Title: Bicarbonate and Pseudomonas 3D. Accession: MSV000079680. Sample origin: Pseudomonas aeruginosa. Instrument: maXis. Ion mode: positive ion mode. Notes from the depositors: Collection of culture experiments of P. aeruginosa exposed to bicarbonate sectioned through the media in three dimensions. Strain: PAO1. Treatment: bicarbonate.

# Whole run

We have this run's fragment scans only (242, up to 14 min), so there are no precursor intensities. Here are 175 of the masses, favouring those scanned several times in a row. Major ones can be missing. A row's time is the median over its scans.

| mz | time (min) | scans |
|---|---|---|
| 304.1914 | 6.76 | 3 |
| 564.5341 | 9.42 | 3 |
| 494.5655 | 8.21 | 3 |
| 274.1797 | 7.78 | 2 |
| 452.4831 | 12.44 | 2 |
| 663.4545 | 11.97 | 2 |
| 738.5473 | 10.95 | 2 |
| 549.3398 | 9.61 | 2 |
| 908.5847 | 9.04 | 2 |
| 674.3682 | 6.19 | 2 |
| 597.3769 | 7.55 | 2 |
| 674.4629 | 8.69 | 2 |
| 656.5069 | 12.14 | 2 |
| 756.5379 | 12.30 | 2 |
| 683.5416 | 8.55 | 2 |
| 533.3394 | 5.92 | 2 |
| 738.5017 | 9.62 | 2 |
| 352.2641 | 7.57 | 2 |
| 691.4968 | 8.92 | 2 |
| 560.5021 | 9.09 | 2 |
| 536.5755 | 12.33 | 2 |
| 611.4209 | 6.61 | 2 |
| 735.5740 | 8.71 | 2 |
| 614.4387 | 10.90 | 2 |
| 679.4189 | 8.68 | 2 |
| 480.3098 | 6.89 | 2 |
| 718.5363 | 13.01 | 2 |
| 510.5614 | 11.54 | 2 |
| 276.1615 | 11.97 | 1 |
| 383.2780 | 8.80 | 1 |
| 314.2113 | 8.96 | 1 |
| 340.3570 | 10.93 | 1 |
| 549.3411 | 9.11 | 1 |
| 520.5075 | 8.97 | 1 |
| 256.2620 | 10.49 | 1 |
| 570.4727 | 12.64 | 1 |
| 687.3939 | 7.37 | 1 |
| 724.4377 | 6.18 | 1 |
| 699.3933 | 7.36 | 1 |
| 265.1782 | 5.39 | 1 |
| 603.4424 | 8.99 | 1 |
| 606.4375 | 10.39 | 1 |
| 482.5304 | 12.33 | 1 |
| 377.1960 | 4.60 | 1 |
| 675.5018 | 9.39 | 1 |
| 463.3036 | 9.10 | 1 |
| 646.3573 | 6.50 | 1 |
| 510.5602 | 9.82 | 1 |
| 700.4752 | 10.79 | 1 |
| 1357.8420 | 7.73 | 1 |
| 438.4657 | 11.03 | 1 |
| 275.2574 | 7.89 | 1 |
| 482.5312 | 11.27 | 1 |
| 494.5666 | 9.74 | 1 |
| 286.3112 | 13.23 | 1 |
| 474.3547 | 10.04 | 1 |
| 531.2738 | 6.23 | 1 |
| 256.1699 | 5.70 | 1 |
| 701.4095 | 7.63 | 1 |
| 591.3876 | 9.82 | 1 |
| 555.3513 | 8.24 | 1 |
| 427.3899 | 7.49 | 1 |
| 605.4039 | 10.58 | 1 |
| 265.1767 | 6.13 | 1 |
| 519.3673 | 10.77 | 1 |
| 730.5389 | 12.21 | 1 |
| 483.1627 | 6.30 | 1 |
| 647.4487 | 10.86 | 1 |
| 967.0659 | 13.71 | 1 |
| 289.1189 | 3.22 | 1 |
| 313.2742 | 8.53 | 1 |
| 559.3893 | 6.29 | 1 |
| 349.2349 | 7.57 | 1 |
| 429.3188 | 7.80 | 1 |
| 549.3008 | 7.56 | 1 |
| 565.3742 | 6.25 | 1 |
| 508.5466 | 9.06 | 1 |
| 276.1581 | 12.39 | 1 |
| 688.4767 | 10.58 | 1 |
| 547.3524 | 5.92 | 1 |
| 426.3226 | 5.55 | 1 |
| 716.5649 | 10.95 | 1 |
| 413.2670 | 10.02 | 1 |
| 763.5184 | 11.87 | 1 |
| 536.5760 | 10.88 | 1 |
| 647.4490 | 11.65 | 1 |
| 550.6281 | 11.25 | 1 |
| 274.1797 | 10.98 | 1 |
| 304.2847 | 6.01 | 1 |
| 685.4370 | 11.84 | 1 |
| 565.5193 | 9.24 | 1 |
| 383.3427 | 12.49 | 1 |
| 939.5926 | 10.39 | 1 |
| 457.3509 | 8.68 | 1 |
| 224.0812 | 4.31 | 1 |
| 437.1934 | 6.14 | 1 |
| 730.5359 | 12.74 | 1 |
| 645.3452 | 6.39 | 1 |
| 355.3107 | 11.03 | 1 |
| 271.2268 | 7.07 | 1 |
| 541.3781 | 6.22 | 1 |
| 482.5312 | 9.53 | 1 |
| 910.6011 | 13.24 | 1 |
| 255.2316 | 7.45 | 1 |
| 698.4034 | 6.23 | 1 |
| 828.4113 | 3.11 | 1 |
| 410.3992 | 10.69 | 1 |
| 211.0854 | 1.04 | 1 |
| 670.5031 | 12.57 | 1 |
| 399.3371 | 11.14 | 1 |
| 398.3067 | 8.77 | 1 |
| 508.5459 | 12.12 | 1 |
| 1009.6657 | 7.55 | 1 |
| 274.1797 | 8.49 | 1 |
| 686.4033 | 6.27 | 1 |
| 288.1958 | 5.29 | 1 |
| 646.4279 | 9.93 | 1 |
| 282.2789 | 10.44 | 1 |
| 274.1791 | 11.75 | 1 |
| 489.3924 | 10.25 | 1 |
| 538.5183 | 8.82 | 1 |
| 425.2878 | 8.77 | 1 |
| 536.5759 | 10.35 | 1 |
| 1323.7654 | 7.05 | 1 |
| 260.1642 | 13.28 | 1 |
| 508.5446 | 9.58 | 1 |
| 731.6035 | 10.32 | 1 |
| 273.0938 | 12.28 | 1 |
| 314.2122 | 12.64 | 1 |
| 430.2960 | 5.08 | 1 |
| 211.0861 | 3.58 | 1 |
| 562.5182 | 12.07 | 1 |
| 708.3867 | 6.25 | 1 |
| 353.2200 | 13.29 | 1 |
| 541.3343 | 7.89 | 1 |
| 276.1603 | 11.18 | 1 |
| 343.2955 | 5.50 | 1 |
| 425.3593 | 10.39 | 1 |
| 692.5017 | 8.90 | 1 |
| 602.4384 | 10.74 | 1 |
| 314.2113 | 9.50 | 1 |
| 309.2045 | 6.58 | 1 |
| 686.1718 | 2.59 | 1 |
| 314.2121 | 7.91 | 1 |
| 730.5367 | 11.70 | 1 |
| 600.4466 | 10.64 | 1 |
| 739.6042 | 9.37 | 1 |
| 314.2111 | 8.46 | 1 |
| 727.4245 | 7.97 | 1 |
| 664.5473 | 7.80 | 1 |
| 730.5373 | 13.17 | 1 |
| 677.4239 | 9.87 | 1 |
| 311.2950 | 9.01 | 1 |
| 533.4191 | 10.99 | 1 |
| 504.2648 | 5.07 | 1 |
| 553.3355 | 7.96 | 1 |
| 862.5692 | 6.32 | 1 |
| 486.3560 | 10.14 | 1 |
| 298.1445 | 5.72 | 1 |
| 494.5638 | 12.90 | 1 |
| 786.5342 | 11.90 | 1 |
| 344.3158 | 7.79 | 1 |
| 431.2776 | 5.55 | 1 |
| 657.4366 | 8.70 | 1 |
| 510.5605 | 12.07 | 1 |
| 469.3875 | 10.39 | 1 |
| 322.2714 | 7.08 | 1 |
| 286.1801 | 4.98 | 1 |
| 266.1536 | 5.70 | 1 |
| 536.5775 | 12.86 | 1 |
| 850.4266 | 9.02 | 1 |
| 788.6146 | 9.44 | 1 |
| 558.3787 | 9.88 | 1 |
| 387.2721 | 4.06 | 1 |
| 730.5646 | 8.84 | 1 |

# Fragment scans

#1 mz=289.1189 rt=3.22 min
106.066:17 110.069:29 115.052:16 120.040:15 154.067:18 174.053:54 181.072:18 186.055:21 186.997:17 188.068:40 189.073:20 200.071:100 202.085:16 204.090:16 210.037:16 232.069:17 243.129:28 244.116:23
Likely formula C15H16N2O4 ([M+H]+, ion C15H17N2O4+). Some main peaks are unassigned, so the spectrum may be mixed.

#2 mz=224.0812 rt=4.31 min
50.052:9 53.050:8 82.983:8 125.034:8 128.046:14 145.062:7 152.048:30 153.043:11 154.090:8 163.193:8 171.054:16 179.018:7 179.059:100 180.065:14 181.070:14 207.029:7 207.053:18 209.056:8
Tentatively phenazine-1-carboxamide, NC(=O)c1cccc2nc3ccccc3nc12 or a related isomer (C13H9N3O, [M+H]+). Class: Diazanaphthalenes.
Assigned peaks:
- 171.054 C10H7N2O+ loss of C3H3N
- 179.059 C12H7N2+ loss of CH3NO
Ranked candidates for C13H9N3O [M+H]+:
- phenazine-1-carboxamide, NC(=O)c1cccc2nc3ccccc3nc12 43%
- none of these 57%

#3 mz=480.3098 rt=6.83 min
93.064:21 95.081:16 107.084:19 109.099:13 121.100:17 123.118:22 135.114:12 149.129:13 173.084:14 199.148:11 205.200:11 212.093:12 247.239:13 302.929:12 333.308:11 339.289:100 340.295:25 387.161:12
Fragments are those of a lysophosphatidylethanolamine. Mass fits LPE 18:1, C23H46NO7P, as [M+H]+.
Assigned peaks:
- 107.084 C8H11+
- 173.084 C11H11NO+•
- 199.148 C15H19+
- 339.289 C21H39O3+ loss of C2H8NO4P

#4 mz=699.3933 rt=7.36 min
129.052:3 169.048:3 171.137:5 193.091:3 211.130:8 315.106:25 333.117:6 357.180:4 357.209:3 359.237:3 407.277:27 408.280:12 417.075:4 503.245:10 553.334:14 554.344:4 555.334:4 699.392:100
Likely formula C34H60O13 ([M+Na]+, ion C34H60NaO13+). Class: Fatty Acyls.
Assigned peaks:
- 129.052 C4H10NaO3+
- 171.137 C10H19O2+
- 211.130 C10H20NaO3+
- 357.209 C15H33O9+
- 359.237 C26H31O+
- 553.334 C28H50NaO9+ loss of C6H10O4
- 699.392 C34H60NaO13+ (precursor)
Ranked candidates for C34H60O13 [M+Na]+:
- CCCCCCCC=CC(CC(=O)O)OC(=O)CC(CCCCCCC)OC1OC(C)C(O)C(O)C1OC1OC(C)C(O)C(O)C1O (in silico) 12%
- none of these 88%

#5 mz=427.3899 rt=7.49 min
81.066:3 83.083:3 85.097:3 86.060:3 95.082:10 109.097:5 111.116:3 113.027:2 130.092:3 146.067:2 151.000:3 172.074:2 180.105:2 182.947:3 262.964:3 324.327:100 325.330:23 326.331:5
Likely formula C25H50N2O3 ([M+H]+, ion C25H51N2O3+). A better scan would help confirm this.
Assigned peaks:
- 324.327 C21H42NO+ loss of C4H9NO2
Ranked candidates for C25H50N2O3 [M+H]+:
- carboxymethyl-dimethyl-[3-(octadecanoylamino)propyl]azanium, CCCCCCCCCCCCCCCCCC(=O)NCCC[N+](C)(C)CC(=O)[O-] 35%
- CC(C)CCCCCCCCCCCCCCC(=O)NCCC[N+](C)(C)CC(=O)[O-] 8%
- none of these 57%

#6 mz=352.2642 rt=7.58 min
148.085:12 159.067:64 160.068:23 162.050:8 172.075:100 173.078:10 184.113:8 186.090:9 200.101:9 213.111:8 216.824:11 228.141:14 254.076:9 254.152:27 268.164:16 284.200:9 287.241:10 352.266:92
Likely formula C24H33NO ([M+H]+, ion C24H34NO+). Class: Quinolines and derivatives.
Assigned peaks:
- 159.067 C10H9NO+•
- 172.075 C11H10NO+ loss of C13H24
- 184.113 C13H14N+ loss of C11H20O
- 186.090 C12H12NO+ loss of C12H22
- 254.152 C17H20NO+ loss of C7H14
- 284.200 C19H26NO+ loss of C5H8
- 352.266 C24H34NO+ (precursor)
Ranked candidates for C24H33NO [M+H]+:
- 2-pentadeca-6,9-dienyl-1H-quinolin-4-one, CCCCCC=CCC=CCCCCCc1cc(=O)c2ccccc2[nH]1 38%
- none of these 62%

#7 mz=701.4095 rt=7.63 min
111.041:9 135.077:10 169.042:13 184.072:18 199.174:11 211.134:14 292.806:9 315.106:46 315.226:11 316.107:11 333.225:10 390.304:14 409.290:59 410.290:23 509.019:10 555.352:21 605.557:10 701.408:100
Tentatively CCCCCCCCCC(CC(=O)O)OC(=O)CC(CCCCCCC)OC1OC(C)C(O)C(O)C1OC1OC(C)C(O)C(O)C1O or a related isomer (C34H62O13, [M+Na]+). Class: Fatty Acyls. A better scan would help confirm this.
Assigned peaks:
- 111.041 C4H8NaO2+
- 135.077 C7H12NaO+
- 211.134 C12H19O3+
- 333.225 C17H33O6+
- 409.290 C22H42NaO5+
- 701.408 C34H62NaO13+ (precursor)
Ranked candidates for C34H62O13 [M+Na]+:
- CCCCCCCCCC(CC(=O)O)OC(=O)CC(CCCCCCC)OC1OC(C)C(O)C(O)C1OC1OC(C)C(O)C(O)C1O 21%
- none of these 79%

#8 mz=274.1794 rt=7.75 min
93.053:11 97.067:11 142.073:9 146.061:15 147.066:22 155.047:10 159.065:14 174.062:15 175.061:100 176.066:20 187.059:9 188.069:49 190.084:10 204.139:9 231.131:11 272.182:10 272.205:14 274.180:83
Likely formula C17H23NO2 ([M+H]+, ion C17H24NO2+). Some main peaks are unassigned, so the spectrum may be mixed.

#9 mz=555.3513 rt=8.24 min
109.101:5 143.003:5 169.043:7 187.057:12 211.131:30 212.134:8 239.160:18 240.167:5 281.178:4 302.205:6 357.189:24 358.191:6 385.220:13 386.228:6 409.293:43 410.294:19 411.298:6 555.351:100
Tentatively CCCCCCCCCC(CC(=O)O)OC(=O)CC(CCCCCCC)OC1OC(C)C(O)C(O)C1O or a related isomer (C28H52O9, [M+Na]+). Class: Fatty Acyls.
Assigned peaks:
- 109.101 C8H13+
- 187.057 C6H12NaO5+
- 239.160 C12H24NaO3+
- 555.351 C28H52NaO9+ (precursor)
Ranked candidates for C28H52O9 [M+Na]+:
- CCCCCCCCCC(CC(=O)O)OC(=O)CC(CCCCCCC)OC1OC(C)C(O)C(O)C1O 40%
- CCCCCCCCCC(CC(=O)OC(CCCCCCC)CC(=O)O)OC1OC(C)C(O)C(O)C1O 15%
- none of these 45%

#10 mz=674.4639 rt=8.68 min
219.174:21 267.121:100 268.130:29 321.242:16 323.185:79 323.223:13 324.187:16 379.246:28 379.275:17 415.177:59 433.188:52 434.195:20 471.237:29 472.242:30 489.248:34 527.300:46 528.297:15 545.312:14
Likely CC(C)(C)c1cc(CCC(=O)OCC(CO)(CO)COC(=O)CCc2cc(C(C)(C)C)c(O)c(C(C)(C)C)c2)cc(C(C)(C)C)c1O (C39H60O8, [M+NH4]+).
Assigned peaks:
- 219.174 C15H23O+ (piece *Cc1cc(C(C)(C)C)c(O)c(C(C)(C)C)c1)
- 267.121 C14H19O5+
- 268.130 C14H20O5+•
- 321.242 C20H33O3+
- 323.185 C18H27O5+
- 323.223 C19H31O4+
- 379.246 C22H35O5+
- 433.188 C23H29O8+
- 434.195 C23H30O8+•
- 472.242 C27H36O7+•
- 489.248 C27H37O8+ loss of C12H27N
- 545.312 C31H45O8+ loss of C8H19N
Ranked candidates for C39H60O8 [M+NH4]+:
- CC(C)(C)c1cc(CCC(=O)OCC(CO)(CO)COC(=O)CCc2cc(C(C)(C)C)c(O)c(C(C)(C)C)c2)cc(C(C)(C)C)c1O 75%
- none of these 25%

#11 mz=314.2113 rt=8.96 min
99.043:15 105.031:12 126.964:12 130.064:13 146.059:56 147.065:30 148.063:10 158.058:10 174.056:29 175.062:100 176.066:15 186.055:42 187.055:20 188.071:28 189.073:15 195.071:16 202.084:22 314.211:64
Likely formula C20H27NO2 ([M+H]+, ion C20H28NO2+). Class: Quinolines and derivatives.
Assigned peaks:
- 99.043 C5H7O2+
- 146.059 C9H8NO+ loss of C11H20O
- 174.056 C10H8NO2+ loss of C10H20
- 175.062 C10H9NO2+•
- 186.055 C11H8NO2+ loss of C9H20
- 188.071 C11H10NO2+ loss of C9H18
- 314.211 C20H28NO2+ (precursor)
Ranked candidates for C20H27NO2 [M+H]+:
- 1-hydroxy-2-[(Z)-undec-4-enyl]quinolin-4-one, CCCCCCC=CCCCc1cc(=O)c2ccccc2n1O 18%
- 2-((Z)-undec-4'-enyl)-4-hydroxyquinoline N-oxide, CCCCCCC=CCCCc1cc(O)c2ccccc2[n+]1[O-] 4%
- none of these 78%

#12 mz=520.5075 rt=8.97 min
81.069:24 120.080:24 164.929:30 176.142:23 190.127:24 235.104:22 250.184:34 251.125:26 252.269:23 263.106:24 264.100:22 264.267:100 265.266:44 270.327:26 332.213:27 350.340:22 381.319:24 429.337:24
Level 3: Cer 18:1;O2/16:0 | C34H67NO3 | [M+H-H2O]+.
Assigned peaks:
- 81.069 C6H9+
- 120.080 C8H10N+
- 176.142 C12H18N+
- 252.269 C17H34N+
- 264.267 C18H34N+
- 350.340 C23H44NO+ loss of C11H22O

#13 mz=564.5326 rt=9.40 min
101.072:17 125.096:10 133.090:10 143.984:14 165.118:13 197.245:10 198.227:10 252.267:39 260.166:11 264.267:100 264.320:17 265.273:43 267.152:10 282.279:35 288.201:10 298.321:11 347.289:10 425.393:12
Fragments are those of a ceramide. Mass fits Cer 18:1;O2/18:1, C36H69NO3, as [M+H]+.
Assigned peaks:
- 125.096 C8H13O+
- 252.267 C17H34N+
- 264.267 C18H34N+
- 282.279 C18H36NO+

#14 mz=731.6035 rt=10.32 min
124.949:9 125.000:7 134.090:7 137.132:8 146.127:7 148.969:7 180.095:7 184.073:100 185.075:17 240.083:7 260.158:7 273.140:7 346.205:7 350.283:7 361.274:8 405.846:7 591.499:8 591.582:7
sphingomyelin; SM 36:1;O2; C41H83N2O6P; [M+H]+. Sum composition; the individual chains are not resolved.
Assigned peaks:
- 125.000 C2H6O4P+
- 137.132 C10H17+
- 184.073 C5H15NO4P+
- 591.582 C38H75N2O2+ loss of C3H9O4P

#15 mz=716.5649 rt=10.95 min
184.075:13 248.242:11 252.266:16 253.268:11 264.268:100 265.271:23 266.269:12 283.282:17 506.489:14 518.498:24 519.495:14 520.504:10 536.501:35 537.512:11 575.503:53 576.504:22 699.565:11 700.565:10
Likely formula C40H77NO9 ([M+H]+, ion C40H78NO9+). Class: Sphingolipids.
Assigned peaks:
- 184.075 C12H10NO+
- 264.268 C18H34N+
- 506.489 C33H64NO2+
- 519.495 C38H63+
- 520.504 C34H66NO2+ loss of C6H12O7
- 536.501 C34H66NO3+ loss of C6H12O6
- 575.503 C37H67O4+

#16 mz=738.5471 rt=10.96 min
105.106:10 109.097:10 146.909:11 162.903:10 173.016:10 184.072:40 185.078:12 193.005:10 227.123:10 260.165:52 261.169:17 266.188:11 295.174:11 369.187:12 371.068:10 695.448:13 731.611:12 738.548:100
Comes out with scan 15, and the two masses fit one molecule, C40H77NO9, as [M+H]+ there and [M+Na]+ here. Without that clue: Level 3: PC O-34:5 | C42H76NO7P | [M+H]+.
Assigned peaks:
- 184.072 C5H15NO4P+
- 193.005 C9H6O3P+
- 260.165 C16H22NO2+
- 266.188 C12H29NO3P+
- 738.548 C42H77NO7P+ (precursor)

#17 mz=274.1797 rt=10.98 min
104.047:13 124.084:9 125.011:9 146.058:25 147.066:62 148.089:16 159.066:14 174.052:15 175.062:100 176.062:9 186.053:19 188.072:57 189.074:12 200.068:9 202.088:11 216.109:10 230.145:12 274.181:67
Likely formula C17H23NO2 ([M+H]+, ion C17H24NO2+).
Assigned peaks:
- 148.089 C10H12O+•
- 159.066 C10H9NO+•
- 175.062 C10H9NO2+•
- 188.072 C11H10NO2+ loss of C6H14
- 274.181 C17H24NO2+ (precursor)

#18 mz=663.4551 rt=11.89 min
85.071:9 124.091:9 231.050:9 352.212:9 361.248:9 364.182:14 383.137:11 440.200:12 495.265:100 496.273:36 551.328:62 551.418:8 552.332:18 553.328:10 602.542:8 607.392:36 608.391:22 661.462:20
Tentative: Tris(2,4-di-tert-butylphenyl)phosphate (C42H63O4P, [M+H]+), CC(C)(C)c1ccc(OP(=O)(Oc2ccc(C(C)(C)C)cc2C(C)(C)C)Oc2ccc(C(C)(C)C)cc2C(C)(C)C)c(C(C)(C)C)c1, or a close isomer. (Organic phosphoric acids and derivatives).
Assigned peaks:
- 495.265 C30H40O4P+ loss of C12H24
- 496.273 C30H41O4P+•
- 551.328 C34H48O4P+ loss of C8H16
- 607.392 C38H56O4P+ loss of C4H8

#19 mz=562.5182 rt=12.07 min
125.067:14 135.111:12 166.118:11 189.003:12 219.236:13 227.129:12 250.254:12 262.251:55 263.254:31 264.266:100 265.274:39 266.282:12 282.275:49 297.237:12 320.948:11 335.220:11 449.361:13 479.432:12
Likely the lipid Cer 36:3;O2 (C36H67NO3, [M+H]+). Some main peaks are unassigned, so the spectrum may be mixed.

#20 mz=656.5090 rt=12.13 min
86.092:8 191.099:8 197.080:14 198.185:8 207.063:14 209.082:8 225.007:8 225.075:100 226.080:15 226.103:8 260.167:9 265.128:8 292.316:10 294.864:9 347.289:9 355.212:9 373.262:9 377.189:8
Likely formula C37H66O8 ([M+NH4]+, ion C37H70NO8+). Class: Carboxylic acids and derivatives. A better scan would help confirm this.
Assigned peaks:
- 197.080 C10H13O4+
- 198.185 C12H24NO+
- 209.082 C11H13O4+
- 225.075 C11H13O5+
- 265.128 C11H21O7+
- 355.212 C19H31O6+

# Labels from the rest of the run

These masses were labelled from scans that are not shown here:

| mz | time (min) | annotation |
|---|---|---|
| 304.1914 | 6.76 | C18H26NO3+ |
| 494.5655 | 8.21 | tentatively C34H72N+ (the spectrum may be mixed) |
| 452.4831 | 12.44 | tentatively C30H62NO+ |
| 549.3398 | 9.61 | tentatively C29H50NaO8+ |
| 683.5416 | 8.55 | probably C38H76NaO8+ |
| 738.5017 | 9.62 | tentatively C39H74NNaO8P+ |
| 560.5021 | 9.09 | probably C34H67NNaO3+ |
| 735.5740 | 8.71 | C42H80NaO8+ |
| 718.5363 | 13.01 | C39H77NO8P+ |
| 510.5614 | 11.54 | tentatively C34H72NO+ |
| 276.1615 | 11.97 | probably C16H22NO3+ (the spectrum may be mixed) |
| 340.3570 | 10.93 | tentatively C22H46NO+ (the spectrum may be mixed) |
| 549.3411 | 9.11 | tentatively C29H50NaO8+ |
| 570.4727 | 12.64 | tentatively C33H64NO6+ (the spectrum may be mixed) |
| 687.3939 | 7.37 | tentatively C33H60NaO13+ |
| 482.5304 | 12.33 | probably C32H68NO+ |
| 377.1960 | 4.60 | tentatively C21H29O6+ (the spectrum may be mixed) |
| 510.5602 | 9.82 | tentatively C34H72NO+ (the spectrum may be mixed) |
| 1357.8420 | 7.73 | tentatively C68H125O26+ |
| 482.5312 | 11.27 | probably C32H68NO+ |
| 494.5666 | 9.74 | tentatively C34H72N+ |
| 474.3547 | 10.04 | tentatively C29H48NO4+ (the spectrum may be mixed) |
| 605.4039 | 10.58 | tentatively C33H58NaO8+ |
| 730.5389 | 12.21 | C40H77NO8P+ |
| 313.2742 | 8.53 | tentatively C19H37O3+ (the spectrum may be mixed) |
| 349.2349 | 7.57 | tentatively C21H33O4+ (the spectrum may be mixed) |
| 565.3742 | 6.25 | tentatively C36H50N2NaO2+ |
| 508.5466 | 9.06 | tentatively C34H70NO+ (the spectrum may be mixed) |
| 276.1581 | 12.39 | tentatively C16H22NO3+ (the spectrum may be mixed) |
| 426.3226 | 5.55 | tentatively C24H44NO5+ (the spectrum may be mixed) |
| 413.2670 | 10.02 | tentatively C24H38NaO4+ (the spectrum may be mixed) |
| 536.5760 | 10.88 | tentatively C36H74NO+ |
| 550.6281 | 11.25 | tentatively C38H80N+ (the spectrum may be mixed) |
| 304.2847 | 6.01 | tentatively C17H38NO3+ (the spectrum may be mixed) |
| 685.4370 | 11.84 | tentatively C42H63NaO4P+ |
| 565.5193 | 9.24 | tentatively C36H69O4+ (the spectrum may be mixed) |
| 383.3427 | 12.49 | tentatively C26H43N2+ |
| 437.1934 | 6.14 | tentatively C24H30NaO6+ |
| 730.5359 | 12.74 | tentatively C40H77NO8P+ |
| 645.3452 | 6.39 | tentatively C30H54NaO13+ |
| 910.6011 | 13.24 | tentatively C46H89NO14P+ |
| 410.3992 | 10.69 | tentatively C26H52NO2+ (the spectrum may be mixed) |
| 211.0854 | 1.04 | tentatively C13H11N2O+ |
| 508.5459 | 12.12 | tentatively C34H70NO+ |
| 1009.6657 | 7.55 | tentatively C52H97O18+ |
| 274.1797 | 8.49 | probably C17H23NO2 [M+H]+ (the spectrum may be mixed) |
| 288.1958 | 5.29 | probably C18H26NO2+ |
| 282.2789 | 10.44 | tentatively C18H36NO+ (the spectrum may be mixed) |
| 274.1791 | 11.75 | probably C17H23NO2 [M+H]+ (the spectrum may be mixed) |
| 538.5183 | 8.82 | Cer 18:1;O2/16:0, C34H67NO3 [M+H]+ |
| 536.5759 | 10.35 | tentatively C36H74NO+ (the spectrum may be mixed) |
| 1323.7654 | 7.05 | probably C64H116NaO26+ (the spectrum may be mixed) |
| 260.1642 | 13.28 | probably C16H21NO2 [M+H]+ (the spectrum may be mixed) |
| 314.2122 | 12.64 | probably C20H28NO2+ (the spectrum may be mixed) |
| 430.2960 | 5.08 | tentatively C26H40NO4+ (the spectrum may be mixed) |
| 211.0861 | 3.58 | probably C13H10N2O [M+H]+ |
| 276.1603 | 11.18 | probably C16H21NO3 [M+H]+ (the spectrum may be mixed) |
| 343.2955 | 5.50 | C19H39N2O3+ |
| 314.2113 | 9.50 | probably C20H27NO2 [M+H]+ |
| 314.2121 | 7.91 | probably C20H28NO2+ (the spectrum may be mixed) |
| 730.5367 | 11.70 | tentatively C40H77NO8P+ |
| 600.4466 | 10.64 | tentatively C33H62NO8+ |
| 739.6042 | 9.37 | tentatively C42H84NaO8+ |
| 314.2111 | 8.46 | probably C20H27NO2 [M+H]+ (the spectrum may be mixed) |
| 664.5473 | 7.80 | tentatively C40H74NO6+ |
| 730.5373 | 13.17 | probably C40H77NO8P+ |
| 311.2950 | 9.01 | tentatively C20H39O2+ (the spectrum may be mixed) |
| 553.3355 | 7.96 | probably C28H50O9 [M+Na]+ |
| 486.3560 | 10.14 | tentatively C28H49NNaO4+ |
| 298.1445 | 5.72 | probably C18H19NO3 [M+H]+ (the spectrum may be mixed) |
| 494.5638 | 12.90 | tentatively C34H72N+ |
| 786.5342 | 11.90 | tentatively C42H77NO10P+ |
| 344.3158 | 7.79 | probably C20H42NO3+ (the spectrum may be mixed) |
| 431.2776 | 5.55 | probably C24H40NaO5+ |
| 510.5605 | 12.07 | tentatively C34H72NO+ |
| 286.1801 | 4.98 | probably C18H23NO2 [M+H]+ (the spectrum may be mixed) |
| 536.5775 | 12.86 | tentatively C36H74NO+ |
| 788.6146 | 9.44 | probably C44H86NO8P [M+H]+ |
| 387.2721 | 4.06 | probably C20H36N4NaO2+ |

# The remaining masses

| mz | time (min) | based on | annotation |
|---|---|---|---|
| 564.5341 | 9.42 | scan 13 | Cer 18:1;O2/18:1, C36H69NO3 [M+H]+ |
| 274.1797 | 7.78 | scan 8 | probably C17H23NO2 [M+H]+ (the spectrum may be mixed) |
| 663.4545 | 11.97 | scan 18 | tentatively Tris(2,4-di-tert-butylphenyl)phosphate or an isomer, C42H63O4P [M+H]+, usually a lab contaminant |
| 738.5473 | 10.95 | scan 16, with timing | PC O-34:5, C42H76NO7P [M+H]+, though it may just be [M+Na]+ of the molecule that gives 716.5649 (C40H77NO9) |
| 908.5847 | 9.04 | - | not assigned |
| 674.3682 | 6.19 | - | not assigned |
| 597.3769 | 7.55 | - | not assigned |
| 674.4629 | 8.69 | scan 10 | likely CC(C)(C)c1cc(CCC(=O)OCC(CO)(CO)COC(=O)CCc2cc(C(C)(C)C)c(O)c(C(C)(C)C)c2)cc(C(C)(C)C)c1O, C39H60O8 [M+NH4]+, usually a lab contaminant |
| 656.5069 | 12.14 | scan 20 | probably C37H66O8 [M+NH4]+ |
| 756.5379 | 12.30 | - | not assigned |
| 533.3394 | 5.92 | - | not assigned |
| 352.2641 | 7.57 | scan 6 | probably C24H33NO [M+H]+ |
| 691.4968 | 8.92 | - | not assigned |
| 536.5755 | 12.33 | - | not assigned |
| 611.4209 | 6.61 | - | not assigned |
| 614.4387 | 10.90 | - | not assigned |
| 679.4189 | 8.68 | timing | probably [M+Na]+ of the molecule that gives 674.4629 (C39H60O8), usually a lab contaminant |
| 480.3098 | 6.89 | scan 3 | LPE 18:1, C23H46NO7P [M+H]+ |
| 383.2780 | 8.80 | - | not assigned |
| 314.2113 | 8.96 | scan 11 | probably C20H27NO2 [M+H]+ |
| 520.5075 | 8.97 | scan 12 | Cer 18:1;O2/16:0, C34H67NO3 [M+H-H2O]+ |
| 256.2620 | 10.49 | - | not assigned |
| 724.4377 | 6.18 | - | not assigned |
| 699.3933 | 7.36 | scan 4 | probably C34H60O13 [M+Na]+ |
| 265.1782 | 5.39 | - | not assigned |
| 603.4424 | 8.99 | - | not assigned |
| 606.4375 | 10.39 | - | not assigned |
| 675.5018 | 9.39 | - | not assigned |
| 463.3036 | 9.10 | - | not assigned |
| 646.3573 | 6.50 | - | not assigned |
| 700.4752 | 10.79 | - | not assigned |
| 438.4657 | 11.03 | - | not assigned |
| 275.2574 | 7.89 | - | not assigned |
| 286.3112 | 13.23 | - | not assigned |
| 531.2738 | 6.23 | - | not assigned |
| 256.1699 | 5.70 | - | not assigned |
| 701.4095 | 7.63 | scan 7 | tentatively CCCCCCCCCC(CC(=O)O)OC(=O)CC(CCCCCCC)OC1OC(C)C(O)C(O)C1OC1OC(C)C(O)C(O)C1O or an isomer, C34H62O13 [M+Na]+ |
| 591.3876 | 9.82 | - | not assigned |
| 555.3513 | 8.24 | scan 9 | tentatively CCCCCCCCCC(CC(=O)O)OC(=O)CC(CCCCCCC)OC1OC(C)C(O)C(O)C1O or an isomer, C28H52O9 [M+Na]+ |
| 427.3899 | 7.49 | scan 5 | probably C25H50N2O3 [M+H]+ |
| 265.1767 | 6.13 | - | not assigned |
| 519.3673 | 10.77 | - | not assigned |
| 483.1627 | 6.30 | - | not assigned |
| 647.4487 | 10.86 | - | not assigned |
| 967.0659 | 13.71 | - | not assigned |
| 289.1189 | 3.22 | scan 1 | probably C15H16N2O4 [M+H]+ (the spectrum may be mixed) |
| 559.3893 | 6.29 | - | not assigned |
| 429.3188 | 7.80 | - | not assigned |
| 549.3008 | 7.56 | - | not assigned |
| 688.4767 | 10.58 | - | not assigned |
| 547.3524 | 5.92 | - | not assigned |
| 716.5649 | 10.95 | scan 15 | probably C40H77NO9 [M+H]+ |
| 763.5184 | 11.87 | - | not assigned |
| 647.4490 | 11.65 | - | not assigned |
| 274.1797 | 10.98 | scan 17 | probably C17H23NO2 [M+H]+ |
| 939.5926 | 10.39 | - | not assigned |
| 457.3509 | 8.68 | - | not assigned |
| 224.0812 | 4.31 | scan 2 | tentatively phenazine-1-carboxamide or an isomer, C13H9N3O [M+H]+ |
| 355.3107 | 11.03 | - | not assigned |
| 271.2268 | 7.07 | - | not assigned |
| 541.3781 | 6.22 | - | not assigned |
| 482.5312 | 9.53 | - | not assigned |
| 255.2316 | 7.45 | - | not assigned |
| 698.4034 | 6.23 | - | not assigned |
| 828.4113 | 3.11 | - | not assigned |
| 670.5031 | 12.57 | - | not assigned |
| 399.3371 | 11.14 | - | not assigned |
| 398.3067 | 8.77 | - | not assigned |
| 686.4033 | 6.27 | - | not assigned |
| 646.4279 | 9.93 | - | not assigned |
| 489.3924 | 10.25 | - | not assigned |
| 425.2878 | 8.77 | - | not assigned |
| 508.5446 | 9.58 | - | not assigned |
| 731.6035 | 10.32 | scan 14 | SM 36:1;O2, C41H83N2O6P [M+H]+ |
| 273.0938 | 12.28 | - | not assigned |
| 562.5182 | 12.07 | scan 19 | likely Cer 36:3;O2, C36H67NO3 [M+H]+ (the spectrum may be mixed) |
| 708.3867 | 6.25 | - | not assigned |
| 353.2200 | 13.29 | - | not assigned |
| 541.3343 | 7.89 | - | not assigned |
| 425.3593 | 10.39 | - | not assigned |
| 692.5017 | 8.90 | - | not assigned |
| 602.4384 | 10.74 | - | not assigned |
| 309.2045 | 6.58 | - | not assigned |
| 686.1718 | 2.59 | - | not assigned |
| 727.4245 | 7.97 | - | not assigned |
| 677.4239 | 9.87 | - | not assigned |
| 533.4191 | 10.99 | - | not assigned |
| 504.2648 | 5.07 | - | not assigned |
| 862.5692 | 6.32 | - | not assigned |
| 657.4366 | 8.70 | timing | probably [M+H]+ of the molecule that gives 674.4629 (C39H60O8), usually a lab contaminant |
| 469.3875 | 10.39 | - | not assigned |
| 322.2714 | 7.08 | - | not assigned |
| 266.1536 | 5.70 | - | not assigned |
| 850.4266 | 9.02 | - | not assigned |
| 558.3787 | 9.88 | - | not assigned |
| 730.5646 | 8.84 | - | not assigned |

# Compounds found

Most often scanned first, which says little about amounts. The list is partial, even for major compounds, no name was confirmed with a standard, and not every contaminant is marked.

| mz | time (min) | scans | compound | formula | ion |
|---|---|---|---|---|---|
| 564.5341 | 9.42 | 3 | Cer 18:1;O2/18:1 | C36H69NO3 | [M+H]+ |
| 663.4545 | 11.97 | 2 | tentatively Tris(2,4-di-tert-butylphenyl)phosphate or an isomer, usually a lab contaminant | C42H63O4P | [M+H]+ |
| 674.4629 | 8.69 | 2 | likely CC(C)(C)c1cc(CCC(=O)OCC(CO)(CO)COC(=O)CCc2cc(C(C)(C)C)c(O)c(C(C)(C)C)c2)cc(C(C)(C)C)c1O, usually a lab contaminant | C39H60O8 | [M+NH4]+ |
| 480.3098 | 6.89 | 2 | LPE 18:1 | C23H46NO7P | [M+H]+ |
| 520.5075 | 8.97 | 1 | Cer 18:1;O2/16:0 | C34H67NO3 | [M+H-H2O]+ |
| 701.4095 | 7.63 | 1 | tentatively CCCCCCCCCC(CC(=O)O)OC(=O)CC(CCCCCCC)OC1OC(C)C(O)C(O)C1OC1OC(C)C(O)C(O)C1O or an isomer | C34H62O13 | [M+Na]+ |
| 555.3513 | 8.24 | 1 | tentatively CCCCCCCCCC(CC(=O)O)OC(=O)CC(CCCCCCC)OC1OC(C)C(O)C(O)C1O or an isomer | C28H52O9 | [M+Na]+ |
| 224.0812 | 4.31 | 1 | tentatively phenazine-1-carboxamide or an isomer | C13H9N3O | [M+H]+ |
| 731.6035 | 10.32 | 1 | SM 36:1;O2 | C41H83N2O6P | [M+H]+ |
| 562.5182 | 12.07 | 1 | likely Cer 36:3;O2 (the spectrum may be mixed) | C36H67NO3 | [M+H]+ |